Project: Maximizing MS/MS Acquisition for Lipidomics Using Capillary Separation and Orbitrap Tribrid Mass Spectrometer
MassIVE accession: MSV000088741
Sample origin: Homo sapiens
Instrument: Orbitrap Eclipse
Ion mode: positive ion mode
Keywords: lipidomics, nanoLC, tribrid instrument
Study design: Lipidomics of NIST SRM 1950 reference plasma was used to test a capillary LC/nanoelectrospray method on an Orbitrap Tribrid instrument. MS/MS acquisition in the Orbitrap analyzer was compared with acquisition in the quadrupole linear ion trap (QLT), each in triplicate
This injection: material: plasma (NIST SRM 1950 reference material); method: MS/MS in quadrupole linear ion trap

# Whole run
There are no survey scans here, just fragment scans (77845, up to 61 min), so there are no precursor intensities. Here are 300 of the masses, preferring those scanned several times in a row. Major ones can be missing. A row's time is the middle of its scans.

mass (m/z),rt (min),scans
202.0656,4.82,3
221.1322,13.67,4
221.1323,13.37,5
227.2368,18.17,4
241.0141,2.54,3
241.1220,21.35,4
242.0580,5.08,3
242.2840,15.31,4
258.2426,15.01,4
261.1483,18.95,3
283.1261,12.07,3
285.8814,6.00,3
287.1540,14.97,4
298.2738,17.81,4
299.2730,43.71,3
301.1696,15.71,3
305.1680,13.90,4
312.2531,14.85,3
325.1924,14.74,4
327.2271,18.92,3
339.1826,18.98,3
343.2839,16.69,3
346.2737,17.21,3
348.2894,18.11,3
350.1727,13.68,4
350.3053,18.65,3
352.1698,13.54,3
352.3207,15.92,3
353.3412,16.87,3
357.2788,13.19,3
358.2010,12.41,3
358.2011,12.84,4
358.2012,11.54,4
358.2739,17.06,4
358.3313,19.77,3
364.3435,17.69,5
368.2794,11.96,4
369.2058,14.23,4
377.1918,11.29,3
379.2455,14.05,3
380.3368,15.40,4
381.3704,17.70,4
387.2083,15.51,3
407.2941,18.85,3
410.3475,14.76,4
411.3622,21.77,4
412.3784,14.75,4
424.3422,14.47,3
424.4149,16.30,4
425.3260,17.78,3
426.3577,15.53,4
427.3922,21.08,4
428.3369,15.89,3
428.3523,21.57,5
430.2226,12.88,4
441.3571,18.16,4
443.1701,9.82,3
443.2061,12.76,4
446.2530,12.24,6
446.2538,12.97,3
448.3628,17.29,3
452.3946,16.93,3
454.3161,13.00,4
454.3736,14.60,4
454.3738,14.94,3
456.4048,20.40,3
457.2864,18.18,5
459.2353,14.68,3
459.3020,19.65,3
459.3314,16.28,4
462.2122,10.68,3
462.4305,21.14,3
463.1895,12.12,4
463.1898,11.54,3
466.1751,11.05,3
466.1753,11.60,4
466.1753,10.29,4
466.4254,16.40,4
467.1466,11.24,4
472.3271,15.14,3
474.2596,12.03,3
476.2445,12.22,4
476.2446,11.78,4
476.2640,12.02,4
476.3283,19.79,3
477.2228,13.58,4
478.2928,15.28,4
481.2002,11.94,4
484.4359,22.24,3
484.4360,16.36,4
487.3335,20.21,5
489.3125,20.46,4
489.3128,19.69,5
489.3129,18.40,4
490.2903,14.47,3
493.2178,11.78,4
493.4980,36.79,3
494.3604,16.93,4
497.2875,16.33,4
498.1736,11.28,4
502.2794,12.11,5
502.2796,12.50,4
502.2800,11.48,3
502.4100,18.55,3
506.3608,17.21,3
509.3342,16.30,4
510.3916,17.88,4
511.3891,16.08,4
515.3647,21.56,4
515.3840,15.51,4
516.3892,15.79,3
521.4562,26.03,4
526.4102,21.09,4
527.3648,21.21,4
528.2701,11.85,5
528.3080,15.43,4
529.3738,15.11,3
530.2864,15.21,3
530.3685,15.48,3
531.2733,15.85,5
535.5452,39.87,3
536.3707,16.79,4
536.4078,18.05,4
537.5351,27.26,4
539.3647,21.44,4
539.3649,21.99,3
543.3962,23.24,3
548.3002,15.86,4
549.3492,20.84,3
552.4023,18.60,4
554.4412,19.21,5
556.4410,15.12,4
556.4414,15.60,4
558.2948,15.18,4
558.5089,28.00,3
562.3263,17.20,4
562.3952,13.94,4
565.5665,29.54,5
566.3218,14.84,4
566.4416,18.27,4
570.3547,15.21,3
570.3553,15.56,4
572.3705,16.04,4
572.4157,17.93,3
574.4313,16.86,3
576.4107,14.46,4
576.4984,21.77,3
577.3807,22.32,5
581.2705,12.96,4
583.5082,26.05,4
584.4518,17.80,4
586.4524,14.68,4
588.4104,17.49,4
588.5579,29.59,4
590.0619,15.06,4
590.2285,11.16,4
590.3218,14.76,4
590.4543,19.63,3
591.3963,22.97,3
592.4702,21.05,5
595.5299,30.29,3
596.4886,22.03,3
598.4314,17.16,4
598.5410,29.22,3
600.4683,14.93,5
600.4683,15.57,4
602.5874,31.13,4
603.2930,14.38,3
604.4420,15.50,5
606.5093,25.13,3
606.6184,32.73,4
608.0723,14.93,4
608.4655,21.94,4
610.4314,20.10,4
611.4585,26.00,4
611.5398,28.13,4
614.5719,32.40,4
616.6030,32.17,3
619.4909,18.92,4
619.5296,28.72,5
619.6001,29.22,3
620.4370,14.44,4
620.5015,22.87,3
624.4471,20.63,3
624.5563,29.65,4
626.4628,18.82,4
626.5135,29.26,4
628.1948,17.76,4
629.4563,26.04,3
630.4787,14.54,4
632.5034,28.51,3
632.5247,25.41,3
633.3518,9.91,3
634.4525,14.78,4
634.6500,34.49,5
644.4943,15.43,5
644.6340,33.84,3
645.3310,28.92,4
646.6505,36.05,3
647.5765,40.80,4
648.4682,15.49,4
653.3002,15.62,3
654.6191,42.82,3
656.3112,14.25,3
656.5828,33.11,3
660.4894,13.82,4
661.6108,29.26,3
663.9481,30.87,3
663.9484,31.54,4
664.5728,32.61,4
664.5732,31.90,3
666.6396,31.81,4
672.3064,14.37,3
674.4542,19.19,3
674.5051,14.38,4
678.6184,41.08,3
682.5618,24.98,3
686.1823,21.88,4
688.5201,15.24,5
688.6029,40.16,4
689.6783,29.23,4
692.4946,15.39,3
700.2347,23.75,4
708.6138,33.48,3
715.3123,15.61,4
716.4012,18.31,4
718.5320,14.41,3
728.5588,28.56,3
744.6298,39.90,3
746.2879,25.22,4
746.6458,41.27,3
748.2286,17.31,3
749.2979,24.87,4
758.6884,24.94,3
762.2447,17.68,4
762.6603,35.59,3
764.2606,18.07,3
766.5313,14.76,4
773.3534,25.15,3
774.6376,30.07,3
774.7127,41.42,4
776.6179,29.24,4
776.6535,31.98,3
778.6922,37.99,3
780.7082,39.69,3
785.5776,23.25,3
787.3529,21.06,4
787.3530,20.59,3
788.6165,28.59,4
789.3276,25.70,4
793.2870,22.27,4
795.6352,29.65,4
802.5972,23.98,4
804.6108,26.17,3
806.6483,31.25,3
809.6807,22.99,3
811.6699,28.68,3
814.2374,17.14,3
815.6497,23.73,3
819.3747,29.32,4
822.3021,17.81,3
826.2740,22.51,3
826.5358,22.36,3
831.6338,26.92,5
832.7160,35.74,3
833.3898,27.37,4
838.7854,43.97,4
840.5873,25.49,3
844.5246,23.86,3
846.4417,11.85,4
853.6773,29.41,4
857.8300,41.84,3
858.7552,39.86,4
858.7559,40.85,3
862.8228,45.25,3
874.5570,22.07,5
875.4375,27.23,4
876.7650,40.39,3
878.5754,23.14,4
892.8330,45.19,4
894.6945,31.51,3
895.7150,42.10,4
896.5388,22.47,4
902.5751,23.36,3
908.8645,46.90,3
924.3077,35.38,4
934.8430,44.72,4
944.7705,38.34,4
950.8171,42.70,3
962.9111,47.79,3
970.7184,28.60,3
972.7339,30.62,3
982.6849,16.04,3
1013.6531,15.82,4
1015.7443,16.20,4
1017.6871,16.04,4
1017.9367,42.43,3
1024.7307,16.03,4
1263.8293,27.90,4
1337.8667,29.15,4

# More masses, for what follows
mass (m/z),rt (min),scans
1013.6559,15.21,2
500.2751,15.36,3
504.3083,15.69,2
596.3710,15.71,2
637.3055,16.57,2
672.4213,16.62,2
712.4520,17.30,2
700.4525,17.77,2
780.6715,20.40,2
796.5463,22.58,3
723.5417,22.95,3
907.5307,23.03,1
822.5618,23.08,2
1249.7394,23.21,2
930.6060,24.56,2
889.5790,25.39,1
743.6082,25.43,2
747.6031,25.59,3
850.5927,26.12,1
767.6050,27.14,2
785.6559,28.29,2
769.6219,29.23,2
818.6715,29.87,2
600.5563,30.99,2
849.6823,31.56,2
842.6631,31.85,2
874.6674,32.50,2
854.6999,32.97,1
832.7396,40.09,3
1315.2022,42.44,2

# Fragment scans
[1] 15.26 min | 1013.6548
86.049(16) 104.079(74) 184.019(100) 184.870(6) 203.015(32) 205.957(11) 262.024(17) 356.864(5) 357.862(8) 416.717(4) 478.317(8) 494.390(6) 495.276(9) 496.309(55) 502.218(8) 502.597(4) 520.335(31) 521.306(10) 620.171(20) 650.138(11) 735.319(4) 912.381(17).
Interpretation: A weak lead: LPC 16:0, C24H50NO7P, [2M+Na]+. This ion alone may not settle the call.
Peak assignments: 478.317: C22H51NNaO4P2+ | 205.957: C4NO9+

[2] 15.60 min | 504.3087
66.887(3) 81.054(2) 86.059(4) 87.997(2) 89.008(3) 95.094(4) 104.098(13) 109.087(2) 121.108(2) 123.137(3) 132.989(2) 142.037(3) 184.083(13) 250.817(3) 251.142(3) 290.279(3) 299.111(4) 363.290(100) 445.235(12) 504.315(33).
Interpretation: Level 3: LPE 20:3 | C25H46NO7P | [M+H]+. Double-bond position and branching are not determined.
Peak assignments: 445.235: C22H38O7P+ (C3H9N lost)

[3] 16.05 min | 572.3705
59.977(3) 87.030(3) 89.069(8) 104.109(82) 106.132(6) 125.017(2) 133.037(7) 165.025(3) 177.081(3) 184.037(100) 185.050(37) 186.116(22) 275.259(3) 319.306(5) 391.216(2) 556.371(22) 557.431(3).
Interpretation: [M+H]+ of LPC 22:4, C30H54NO7P. This scan alone may not settle the call.
Peak assignments: 184.037: C4H11NO5P+

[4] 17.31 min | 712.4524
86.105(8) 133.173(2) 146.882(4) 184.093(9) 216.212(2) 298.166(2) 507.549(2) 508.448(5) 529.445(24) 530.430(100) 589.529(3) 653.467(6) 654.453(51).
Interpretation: A weak lead: PC 28:2;O, C36H68NO9P, [M+Na]+. This ion alone may not settle the call.
Peak assignments: 529.445: C31H61O6+ (C5H7NNaO3P lost) | 184.093: C7H15NNaO3+

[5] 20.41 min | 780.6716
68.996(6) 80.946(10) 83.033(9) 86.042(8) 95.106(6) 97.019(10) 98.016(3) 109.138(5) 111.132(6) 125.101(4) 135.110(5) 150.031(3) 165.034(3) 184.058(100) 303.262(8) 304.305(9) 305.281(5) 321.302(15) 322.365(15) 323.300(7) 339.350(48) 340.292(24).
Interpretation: A weak lead: HexCer 41:1;O2, C47H91NO8, [M+H-H2O]+.
Peak assignments: 68.996: C3HO2+

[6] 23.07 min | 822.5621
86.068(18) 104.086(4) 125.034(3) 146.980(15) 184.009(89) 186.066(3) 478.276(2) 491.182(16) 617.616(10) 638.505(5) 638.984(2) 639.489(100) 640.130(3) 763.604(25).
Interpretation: Probably PC 36:3;O, C44H82NO9P, as [M+Na]+.

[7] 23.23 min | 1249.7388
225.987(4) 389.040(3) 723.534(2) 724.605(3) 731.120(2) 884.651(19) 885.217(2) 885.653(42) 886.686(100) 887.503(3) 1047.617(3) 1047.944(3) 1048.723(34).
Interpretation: [M+Na]+ of C60H110N2O23; a weak lead is CCCCCCCCCCCCCC=CC(O)C(COC1OC(CO)C(OC2OC(CO)C(OC3OC(CO)C(O)C(O)C3NC(C)=O)C(OC3OC(CO)C(O)C(O)C3O)C2O)C(O)C1O)NC(=O)CCCCCCCCCCCCCCC or something close to it. Likely class: Sphingolipids. This scan alone may not settle the call.
Peak assignments: 885.653: C50H90N2NaO9+

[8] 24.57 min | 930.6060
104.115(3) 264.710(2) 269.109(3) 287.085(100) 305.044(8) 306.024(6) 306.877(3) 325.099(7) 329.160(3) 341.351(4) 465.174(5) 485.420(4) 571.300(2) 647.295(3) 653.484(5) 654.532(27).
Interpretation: A weak lead: PI 40:5, C49H85O13P, [M+NH4]+.
Peak assignments: 485.420: C29H57O5+ | 306.024: C13H8NO8+

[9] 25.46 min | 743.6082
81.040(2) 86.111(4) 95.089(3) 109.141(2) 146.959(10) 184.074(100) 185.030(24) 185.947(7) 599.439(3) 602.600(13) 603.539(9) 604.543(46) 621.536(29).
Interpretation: Lipid: SM 37:2;O2 (C42H83N2O6P, [M+H]+). Sum composition; the individual chains are not resolved.
Peak assignments: 621.536: C39H74O3P+ (C3H10N2O3 lost) | 604.543: C35H75NO4P+ (C7H9NO2 lost) | 146.959: C2N2O4P+

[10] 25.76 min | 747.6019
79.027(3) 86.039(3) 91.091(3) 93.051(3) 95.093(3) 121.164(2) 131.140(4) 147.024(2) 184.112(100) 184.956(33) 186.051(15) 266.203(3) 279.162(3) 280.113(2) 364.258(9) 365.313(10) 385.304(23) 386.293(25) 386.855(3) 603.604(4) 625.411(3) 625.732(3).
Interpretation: A weak lead: SM 36:1;O3, C41H83N2O7P, [M+H]+. This scan alone may not settle the call.
Peak assignments: 385.304: C21H41N2O4+ | 184.112: C13H14N+

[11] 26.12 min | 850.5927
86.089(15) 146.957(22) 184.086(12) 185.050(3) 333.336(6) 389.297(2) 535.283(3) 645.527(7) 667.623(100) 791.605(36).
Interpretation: A weak lead: PC 38:3;O, C46H86NO9P, [M+Na]+. This scan alone may not settle the call.
Peak assignments: 667.623: C42H83O5+ (C4H3NNaO4P lost)

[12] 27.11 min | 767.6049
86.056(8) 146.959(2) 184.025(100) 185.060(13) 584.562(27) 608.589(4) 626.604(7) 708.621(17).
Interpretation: Probably SM 37:1;O2, C42H85N2O6P, as [M+Na]+. This ion alone may not settle the call.
Peak assignments: 185.060: C12H9O2+

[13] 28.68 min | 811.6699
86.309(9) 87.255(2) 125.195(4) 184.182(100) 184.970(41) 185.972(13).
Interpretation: Probably SM 42:3;O2, C47H91N2O6P, as [M+H]+. This ion alone may not settle the call.

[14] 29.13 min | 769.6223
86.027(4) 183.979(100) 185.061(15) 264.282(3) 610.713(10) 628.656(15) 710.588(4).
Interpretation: A weak lead: SM 39:3;O2, C44H85N2O6P, [M+H]+. This scan alone may not settle the call.

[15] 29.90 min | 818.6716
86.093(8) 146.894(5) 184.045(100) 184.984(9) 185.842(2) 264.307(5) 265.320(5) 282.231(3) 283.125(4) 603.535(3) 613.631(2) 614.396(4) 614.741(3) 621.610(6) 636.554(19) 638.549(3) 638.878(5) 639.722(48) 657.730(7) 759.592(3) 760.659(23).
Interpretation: A weak lead: HexCer 40:0;O4, C46H91NO10, [M+H]+.
Peak assignments: 184.045: C4H10NO7+

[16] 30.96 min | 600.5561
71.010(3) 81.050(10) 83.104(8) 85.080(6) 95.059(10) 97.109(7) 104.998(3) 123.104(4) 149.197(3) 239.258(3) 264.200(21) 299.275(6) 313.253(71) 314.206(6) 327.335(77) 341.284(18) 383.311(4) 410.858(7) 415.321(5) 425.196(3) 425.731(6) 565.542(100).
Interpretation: A weak lead: Cer 36:0;O4, C36H73NO5, [M+H]+.

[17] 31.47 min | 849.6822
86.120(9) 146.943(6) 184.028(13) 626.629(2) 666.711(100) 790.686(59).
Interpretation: [M+Na]+ of SM 43:2;O2, C48H95N2O6P. This scan alone may not settle the call.
Peak assignments: 666.711: C44H92NO2+ (C4H3NNaO4P lost)

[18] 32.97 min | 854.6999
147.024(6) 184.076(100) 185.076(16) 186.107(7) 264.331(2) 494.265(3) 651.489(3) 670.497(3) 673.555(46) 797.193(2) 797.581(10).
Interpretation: Probably PC O-42:3, C50H96NO7P, as [M+H]+.
Peak assignments: 184.076: C12H10NO+

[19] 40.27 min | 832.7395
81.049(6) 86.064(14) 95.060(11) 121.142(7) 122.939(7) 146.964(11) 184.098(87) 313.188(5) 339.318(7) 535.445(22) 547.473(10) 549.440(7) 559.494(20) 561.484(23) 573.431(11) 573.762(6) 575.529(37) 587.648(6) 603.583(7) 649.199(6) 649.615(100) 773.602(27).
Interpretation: [M+NH4]+ of TG 49:3, C52H94O6 (rule-based lipid annotation).
Peak assignments: 587.648: C42H83+ | 561.484: C36H65O4+ | 559.494: C36H65NO3+•

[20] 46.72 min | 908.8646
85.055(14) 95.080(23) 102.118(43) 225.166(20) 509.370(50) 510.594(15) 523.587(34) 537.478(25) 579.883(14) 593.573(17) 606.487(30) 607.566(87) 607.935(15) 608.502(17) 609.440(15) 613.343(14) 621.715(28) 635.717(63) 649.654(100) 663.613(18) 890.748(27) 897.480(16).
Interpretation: [M+NH4]+ of TG 54:0, C57H110O6 (rule-based lipid annotation).
Peak assignments: 607.566: C39H75O4+

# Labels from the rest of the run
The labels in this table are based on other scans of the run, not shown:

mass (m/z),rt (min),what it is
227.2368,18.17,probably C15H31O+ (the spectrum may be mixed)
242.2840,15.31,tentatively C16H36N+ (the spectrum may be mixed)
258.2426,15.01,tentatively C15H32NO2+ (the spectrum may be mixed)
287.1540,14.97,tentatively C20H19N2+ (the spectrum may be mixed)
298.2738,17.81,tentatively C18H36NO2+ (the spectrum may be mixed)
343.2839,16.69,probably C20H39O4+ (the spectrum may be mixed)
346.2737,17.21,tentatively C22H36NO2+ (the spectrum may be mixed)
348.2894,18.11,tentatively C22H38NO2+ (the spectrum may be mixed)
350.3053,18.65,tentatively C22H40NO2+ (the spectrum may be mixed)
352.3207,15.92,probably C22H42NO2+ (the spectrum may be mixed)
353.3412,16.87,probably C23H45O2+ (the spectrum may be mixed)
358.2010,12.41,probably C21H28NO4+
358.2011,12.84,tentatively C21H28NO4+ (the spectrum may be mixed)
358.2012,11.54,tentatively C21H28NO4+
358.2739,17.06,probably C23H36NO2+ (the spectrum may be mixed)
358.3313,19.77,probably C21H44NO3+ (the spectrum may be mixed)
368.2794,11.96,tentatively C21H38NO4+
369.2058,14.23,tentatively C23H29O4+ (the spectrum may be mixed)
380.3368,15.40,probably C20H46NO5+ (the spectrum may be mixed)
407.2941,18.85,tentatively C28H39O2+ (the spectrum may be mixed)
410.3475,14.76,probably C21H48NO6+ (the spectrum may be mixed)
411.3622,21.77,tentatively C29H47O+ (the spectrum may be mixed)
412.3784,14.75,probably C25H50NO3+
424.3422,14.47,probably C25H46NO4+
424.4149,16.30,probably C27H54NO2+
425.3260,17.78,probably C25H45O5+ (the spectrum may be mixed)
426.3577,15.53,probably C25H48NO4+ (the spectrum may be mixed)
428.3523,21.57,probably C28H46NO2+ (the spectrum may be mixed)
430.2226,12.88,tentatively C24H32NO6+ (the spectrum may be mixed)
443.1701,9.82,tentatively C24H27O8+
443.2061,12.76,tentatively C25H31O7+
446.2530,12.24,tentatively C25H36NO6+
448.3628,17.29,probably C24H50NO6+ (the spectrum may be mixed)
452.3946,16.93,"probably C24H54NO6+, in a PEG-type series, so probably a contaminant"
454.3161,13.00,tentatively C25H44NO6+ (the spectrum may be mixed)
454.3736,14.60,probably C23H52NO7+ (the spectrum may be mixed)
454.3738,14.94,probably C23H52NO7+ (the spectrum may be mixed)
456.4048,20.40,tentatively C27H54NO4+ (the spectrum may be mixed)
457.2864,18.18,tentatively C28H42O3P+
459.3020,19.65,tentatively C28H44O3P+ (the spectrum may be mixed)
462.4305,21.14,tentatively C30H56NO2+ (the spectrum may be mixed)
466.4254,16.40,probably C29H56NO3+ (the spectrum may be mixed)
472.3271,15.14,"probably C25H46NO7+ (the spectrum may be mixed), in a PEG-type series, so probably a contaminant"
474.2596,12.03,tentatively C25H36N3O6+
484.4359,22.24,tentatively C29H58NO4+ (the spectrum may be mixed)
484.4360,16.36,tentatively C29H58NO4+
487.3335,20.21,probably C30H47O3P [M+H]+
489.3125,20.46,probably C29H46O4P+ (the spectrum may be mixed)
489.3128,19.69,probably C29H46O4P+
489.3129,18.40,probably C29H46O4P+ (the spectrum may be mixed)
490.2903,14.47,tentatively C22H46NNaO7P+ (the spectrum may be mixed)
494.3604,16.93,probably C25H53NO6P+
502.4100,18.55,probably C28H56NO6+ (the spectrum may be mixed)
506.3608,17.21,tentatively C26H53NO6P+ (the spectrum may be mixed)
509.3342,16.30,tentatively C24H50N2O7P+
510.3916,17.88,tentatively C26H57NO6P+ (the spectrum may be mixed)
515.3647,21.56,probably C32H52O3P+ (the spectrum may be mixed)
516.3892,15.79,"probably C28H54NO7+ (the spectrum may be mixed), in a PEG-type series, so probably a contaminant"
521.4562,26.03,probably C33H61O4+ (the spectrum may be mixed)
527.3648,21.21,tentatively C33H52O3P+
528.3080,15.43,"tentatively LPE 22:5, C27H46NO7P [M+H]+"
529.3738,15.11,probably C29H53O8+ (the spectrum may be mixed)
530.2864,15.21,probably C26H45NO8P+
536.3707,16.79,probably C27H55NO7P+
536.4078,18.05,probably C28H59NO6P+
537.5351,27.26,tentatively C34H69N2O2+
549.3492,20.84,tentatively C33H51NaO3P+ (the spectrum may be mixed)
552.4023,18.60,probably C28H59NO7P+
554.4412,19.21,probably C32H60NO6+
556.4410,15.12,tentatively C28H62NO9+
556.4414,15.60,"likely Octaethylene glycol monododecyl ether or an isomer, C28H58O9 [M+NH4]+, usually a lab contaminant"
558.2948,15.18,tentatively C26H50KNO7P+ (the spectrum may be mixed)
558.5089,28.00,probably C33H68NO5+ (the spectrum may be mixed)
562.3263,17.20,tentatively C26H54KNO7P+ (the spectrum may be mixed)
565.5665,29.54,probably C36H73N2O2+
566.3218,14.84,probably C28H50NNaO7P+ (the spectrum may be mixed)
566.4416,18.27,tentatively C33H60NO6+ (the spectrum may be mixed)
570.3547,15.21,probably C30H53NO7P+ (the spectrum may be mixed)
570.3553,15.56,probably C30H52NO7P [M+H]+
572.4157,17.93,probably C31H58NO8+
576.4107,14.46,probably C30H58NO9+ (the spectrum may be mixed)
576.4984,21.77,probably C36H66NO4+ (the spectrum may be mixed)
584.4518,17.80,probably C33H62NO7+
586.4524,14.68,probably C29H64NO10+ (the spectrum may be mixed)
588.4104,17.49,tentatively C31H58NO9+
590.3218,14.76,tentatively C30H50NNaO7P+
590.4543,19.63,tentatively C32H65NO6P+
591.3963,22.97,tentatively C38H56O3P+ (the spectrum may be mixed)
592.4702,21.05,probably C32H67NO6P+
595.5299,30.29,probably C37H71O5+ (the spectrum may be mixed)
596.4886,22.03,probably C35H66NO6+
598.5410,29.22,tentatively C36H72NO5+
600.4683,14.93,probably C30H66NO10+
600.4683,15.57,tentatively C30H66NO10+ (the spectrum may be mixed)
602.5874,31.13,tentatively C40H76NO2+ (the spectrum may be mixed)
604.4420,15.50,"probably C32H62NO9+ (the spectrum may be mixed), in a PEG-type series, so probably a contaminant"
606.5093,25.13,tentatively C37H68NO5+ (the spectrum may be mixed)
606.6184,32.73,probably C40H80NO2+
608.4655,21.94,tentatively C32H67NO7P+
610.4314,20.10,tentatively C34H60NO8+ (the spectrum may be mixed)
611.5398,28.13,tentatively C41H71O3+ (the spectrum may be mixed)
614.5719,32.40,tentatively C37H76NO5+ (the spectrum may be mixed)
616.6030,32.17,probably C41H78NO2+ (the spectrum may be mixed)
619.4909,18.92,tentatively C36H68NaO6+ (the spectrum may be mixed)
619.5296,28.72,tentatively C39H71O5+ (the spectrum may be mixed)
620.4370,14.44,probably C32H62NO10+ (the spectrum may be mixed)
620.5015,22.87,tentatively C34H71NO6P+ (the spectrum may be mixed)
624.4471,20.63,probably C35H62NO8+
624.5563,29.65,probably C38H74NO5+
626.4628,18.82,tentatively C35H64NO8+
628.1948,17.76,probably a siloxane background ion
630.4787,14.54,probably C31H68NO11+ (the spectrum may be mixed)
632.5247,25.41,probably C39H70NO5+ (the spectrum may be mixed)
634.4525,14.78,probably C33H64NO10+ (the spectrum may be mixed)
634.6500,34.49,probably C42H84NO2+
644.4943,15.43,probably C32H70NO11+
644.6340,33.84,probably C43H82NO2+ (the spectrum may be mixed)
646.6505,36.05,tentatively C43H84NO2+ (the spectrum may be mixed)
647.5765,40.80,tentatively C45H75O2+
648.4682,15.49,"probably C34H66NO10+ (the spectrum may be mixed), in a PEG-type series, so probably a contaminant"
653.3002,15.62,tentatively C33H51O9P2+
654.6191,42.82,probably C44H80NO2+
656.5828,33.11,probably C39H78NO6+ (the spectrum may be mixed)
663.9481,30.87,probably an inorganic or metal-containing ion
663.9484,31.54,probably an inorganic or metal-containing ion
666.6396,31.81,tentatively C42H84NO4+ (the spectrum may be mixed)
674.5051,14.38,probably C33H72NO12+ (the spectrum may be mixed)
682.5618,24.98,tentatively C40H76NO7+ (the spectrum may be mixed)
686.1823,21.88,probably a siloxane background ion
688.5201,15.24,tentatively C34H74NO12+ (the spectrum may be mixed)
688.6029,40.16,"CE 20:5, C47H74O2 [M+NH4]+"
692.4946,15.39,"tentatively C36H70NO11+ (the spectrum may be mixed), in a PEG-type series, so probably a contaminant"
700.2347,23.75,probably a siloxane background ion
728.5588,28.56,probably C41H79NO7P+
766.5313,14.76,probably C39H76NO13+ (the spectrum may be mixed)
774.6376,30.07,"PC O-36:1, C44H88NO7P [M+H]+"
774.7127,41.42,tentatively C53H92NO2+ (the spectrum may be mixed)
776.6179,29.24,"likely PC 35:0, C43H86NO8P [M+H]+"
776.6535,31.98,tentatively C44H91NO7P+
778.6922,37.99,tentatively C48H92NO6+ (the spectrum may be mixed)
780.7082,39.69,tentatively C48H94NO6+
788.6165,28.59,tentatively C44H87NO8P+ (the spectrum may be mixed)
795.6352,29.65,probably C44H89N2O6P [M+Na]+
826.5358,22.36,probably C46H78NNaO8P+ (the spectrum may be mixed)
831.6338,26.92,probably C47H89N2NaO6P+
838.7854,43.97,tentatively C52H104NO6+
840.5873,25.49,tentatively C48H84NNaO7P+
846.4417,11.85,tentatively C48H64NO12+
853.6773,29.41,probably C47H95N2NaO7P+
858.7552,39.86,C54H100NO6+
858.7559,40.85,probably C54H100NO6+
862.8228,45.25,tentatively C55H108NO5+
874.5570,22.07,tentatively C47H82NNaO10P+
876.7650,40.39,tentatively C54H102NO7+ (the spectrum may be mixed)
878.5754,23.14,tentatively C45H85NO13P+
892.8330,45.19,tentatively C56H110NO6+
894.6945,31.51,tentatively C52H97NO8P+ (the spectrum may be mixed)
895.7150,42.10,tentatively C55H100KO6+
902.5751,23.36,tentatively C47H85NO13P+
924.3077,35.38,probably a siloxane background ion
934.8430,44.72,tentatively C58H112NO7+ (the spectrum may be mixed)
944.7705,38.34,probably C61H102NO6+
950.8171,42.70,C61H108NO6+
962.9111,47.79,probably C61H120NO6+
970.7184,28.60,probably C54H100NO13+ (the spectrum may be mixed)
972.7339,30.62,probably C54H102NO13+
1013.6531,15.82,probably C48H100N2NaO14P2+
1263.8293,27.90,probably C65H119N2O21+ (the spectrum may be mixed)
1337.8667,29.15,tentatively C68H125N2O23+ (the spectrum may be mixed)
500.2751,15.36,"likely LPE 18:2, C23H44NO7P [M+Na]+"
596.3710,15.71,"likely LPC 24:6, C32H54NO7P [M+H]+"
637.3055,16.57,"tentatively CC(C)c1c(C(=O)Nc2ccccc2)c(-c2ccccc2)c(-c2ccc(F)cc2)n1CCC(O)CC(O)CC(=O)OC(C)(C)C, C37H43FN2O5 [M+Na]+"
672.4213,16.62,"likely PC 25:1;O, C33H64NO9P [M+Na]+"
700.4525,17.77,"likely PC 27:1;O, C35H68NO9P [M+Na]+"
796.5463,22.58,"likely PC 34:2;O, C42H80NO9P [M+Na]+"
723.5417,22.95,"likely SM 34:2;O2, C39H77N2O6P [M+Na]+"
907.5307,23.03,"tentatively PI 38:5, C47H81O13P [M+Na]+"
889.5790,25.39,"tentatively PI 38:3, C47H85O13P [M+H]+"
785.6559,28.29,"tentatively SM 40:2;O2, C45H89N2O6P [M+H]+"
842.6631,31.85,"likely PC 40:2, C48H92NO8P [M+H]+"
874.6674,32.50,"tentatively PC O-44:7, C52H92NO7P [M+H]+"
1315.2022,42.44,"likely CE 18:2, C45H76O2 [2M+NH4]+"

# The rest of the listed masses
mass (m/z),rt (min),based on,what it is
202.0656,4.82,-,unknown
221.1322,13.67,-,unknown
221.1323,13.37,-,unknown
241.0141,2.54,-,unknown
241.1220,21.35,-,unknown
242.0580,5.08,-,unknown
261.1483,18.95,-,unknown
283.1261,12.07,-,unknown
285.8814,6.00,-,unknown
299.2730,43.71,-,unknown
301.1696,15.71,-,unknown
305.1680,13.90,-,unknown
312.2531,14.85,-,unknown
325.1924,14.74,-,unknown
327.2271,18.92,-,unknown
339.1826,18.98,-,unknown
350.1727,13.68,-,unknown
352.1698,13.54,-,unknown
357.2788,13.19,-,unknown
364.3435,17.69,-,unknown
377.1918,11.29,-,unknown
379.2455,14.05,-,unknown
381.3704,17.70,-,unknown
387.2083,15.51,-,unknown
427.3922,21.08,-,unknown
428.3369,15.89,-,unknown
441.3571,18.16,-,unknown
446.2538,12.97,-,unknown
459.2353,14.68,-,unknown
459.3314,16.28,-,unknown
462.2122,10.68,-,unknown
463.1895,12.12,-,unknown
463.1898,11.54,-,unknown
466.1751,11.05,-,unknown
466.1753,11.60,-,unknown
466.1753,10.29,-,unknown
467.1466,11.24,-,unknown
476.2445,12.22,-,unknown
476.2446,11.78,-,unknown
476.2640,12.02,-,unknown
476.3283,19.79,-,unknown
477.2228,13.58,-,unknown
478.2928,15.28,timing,probably [M+H]+ of the molecule that gives 500.2751 (likely LPE 18:2)
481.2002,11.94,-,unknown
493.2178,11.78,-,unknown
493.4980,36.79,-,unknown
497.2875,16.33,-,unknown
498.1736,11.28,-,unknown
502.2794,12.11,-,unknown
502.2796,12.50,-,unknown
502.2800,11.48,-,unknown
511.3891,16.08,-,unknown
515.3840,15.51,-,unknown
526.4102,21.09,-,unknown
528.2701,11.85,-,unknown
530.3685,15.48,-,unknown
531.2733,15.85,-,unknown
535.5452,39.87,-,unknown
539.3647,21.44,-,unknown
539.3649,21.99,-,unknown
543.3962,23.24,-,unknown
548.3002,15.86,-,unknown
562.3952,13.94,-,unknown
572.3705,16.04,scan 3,"likely LPC 22:4, C30H54NO7P [M+H]+"
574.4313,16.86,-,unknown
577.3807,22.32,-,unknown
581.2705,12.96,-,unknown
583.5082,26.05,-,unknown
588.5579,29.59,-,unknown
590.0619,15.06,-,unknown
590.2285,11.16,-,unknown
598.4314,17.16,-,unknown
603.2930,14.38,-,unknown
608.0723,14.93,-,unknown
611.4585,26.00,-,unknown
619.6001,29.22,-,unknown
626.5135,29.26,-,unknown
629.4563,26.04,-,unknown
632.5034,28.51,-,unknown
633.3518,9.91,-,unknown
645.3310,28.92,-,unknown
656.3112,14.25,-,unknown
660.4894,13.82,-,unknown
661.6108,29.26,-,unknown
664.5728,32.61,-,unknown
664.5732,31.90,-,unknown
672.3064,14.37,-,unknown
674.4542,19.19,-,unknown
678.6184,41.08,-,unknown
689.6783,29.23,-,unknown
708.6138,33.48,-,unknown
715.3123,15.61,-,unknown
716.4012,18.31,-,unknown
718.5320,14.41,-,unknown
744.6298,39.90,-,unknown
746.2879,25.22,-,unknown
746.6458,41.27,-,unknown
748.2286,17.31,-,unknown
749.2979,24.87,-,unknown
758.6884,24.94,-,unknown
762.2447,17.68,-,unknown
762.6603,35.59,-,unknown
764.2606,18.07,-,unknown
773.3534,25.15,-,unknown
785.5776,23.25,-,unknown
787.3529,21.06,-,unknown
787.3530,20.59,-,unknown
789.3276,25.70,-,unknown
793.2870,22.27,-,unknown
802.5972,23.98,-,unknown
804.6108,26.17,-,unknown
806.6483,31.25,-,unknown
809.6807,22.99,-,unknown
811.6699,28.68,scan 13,"likely SM 42:3;O2, C47H91N2O6P [M+H]+"
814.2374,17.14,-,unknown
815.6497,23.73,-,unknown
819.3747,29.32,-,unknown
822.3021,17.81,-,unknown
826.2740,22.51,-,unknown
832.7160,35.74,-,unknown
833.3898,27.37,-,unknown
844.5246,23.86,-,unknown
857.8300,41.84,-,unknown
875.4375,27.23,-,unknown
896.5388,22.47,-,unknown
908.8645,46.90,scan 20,"TG 54:0, C57H110O6 [M+NH4]+"
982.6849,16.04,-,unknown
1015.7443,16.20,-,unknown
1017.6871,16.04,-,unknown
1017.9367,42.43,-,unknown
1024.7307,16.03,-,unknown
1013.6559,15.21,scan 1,"tentatively LPC 16:0, C24H50NO7P [2M+Na]+"
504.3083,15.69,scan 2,"LPE 20:3, C25H46NO7P [M+H]+"
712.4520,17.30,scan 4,"tentatively PC 28:2;O, C36H68NO9P [M+Na]+"
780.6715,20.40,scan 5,"tentatively HexCer 41:1;O2, C47H91NO8 [M+H-H2O]+"
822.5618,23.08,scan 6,"likely PC 36:3;O, C44H82NO9P [M+Na]+"
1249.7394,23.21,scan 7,"tentatively CCCCCCCCCCCCCC=CC(O)C(COC1OC(CO)C(OC2OC(CO)C(OC3OC(CO)C(O)C(O)C3NC(C)=O)C(OC3OC(CO)C(O)C(O)C3O)C2O)C(O)C1O)NC(=O)CCCCCCCCCCCCCCC or an isomer, C60H110N2O23 [M+Na]+"
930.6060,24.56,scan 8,"tentatively PI 40:5, C49H85O13P [M+NH4]+"
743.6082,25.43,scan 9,"SM 37:2;O2, C42H83N2O6P [M+H]+"
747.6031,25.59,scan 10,"tentatively SM 36:1;O3, C41H83N2O7P [M+H]+"
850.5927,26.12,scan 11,"tentatively PC 38:3;O, C46H86NO9P [M+Na]+"
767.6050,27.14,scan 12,"likely SM 37:1;O2, C42H85N2O6P [M+Na]+"
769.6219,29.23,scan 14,"tentatively SM 39:3;O2, C44H85N2O6P [M+H]+"
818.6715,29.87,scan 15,"tentatively HexCer 40:0;O4, C46H91NO10 [M+H]+"
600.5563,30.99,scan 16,"tentatively Cer 36:0;O4, C36H73NO5 [M+H]+"
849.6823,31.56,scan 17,"likely SM 43:2;O2, C48H95N2O6P [M+Na]+"
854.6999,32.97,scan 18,"likely PC O-42:3, C50H96NO7P [M+H]+"
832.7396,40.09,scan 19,"TG 49:3, C52H94O6 [M+NH4]+"

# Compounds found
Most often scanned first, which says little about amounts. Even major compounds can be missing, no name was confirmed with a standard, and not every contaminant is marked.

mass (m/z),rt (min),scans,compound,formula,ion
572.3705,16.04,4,likely LPC 22:4,C30H54NO7P,[M+H]+
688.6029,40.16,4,CE 20:5,C47H74O2,[M+NH4]+
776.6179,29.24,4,likely PC 35:0,C43H86NO8P,[M+H]+
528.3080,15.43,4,tentatively LPE 22:5,C27H46NO7P,[M+H]+
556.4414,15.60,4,"likely Octaethylene glycol monododecyl ether or an isomer, usually a lab contaminant",C28H58O9,[M+NH4]+
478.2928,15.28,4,likely LPE 18:2,C23H44NO7P,probably [M+H]+
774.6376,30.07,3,PC O-36:1,C44H88NO7P,[M+H]+
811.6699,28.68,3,likely SM 42:3;O2,C47H91N2O6P,[M+H]+
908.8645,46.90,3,TG 54:0,C57H110O6,[M+NH4]+
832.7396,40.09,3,TG 49:3,C52H94O6,[M+NH4]+
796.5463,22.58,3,likely PC 34:2;O,C42H80NO9P,[M+Na]+
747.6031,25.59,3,tentatively SM 36:1;O3,C41H83N2O7P,[M+H]+
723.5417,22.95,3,likely SM 34:2;O2,C39H77N2O6P,[M+Na]+
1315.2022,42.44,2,likely CE 18:2,C45H76O2,[2M+NH4]+
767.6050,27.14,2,likely SM 37:1;O2,C42H85N2O6P,[M+Na]+
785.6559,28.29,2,tentatively SM 40:2;O2,C45H89N2O6P,[M+H]+
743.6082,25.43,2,SM 37:2;O2,C42H83N2O6P,[M+H]+
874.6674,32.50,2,tentatively PC O-44:7,C52H92NO7P,[M+H]+
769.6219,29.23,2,tentatively SM 39:3;O2,C44H85N2O6P,[M+H]+
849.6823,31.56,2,likely SM 43:2;O2,C48H95N2O6P,[M+Na]+
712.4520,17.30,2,tentatively PC 28:2;O,C36H68NO9P,[M+Na]+
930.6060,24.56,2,tentatively PI 40:5,C49H85O13P,[M+NH4]+
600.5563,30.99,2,tentatively Cer 36:0;O4,C36H73NO5,[M+H]+
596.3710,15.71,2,likely LPC 24:6,C32H54NO7P,[M+H]+
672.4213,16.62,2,likely PC 25:1;O,C33H64NO9P,[M+Na]+
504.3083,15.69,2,LPE 20:3,C25H46NO7P,[M+H]+
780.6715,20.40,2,tentatively HexCer 41:1;O2,C47H91NO8,[M+H-H2O]+
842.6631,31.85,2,likely PC 40:2,C48H92NO8P,[M+H]+
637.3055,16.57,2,tentatively CC(C)c1c(C(=O)Nc2ccccc2)c(-c2ccccc2)c(-c2ccc(F)cc2)n1CCC(O)CC(O)CC(=O)OC(C)(C)C,C37H43FN2O5,[M+Na]+
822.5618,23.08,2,likely PC 36:3;O,C44H82NO9P,[M+Na]+
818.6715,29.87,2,tentatively HexCer 40:0;O4,C46H91NO10,[M+H]+
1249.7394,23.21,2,tentatively CCCCCCCCCCCCCC=CC(O)C(COC1OC(CO)C(OC2OC(CO)C(OC3OC(CO)C(O)C(O)C3NC(C)=O)C(OC3OC(CO)C(O)C(O)C3O)C2O)C(O)C1O)NC(=O)CCCCCCCCCCCCCCC or an isomer,C60H110N2O23,[M+Na]+
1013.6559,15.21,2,tentatively LPC 16:0,C24H50NO7P,[2M+Na]+
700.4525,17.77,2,likely PC 27:1;O,C35H68NO9P,[M+Na]+
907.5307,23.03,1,tentatively PI 38:5,C47H81O13P,[M+Na]+
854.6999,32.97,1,likely PC O-42:3,C50H96NO7P,[M+H]+
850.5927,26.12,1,tentatively PC 38:3;O,C46H86NO9P,[M+Na]+
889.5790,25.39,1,tentatively PI 38:3,C47H85O13P,[M+H]+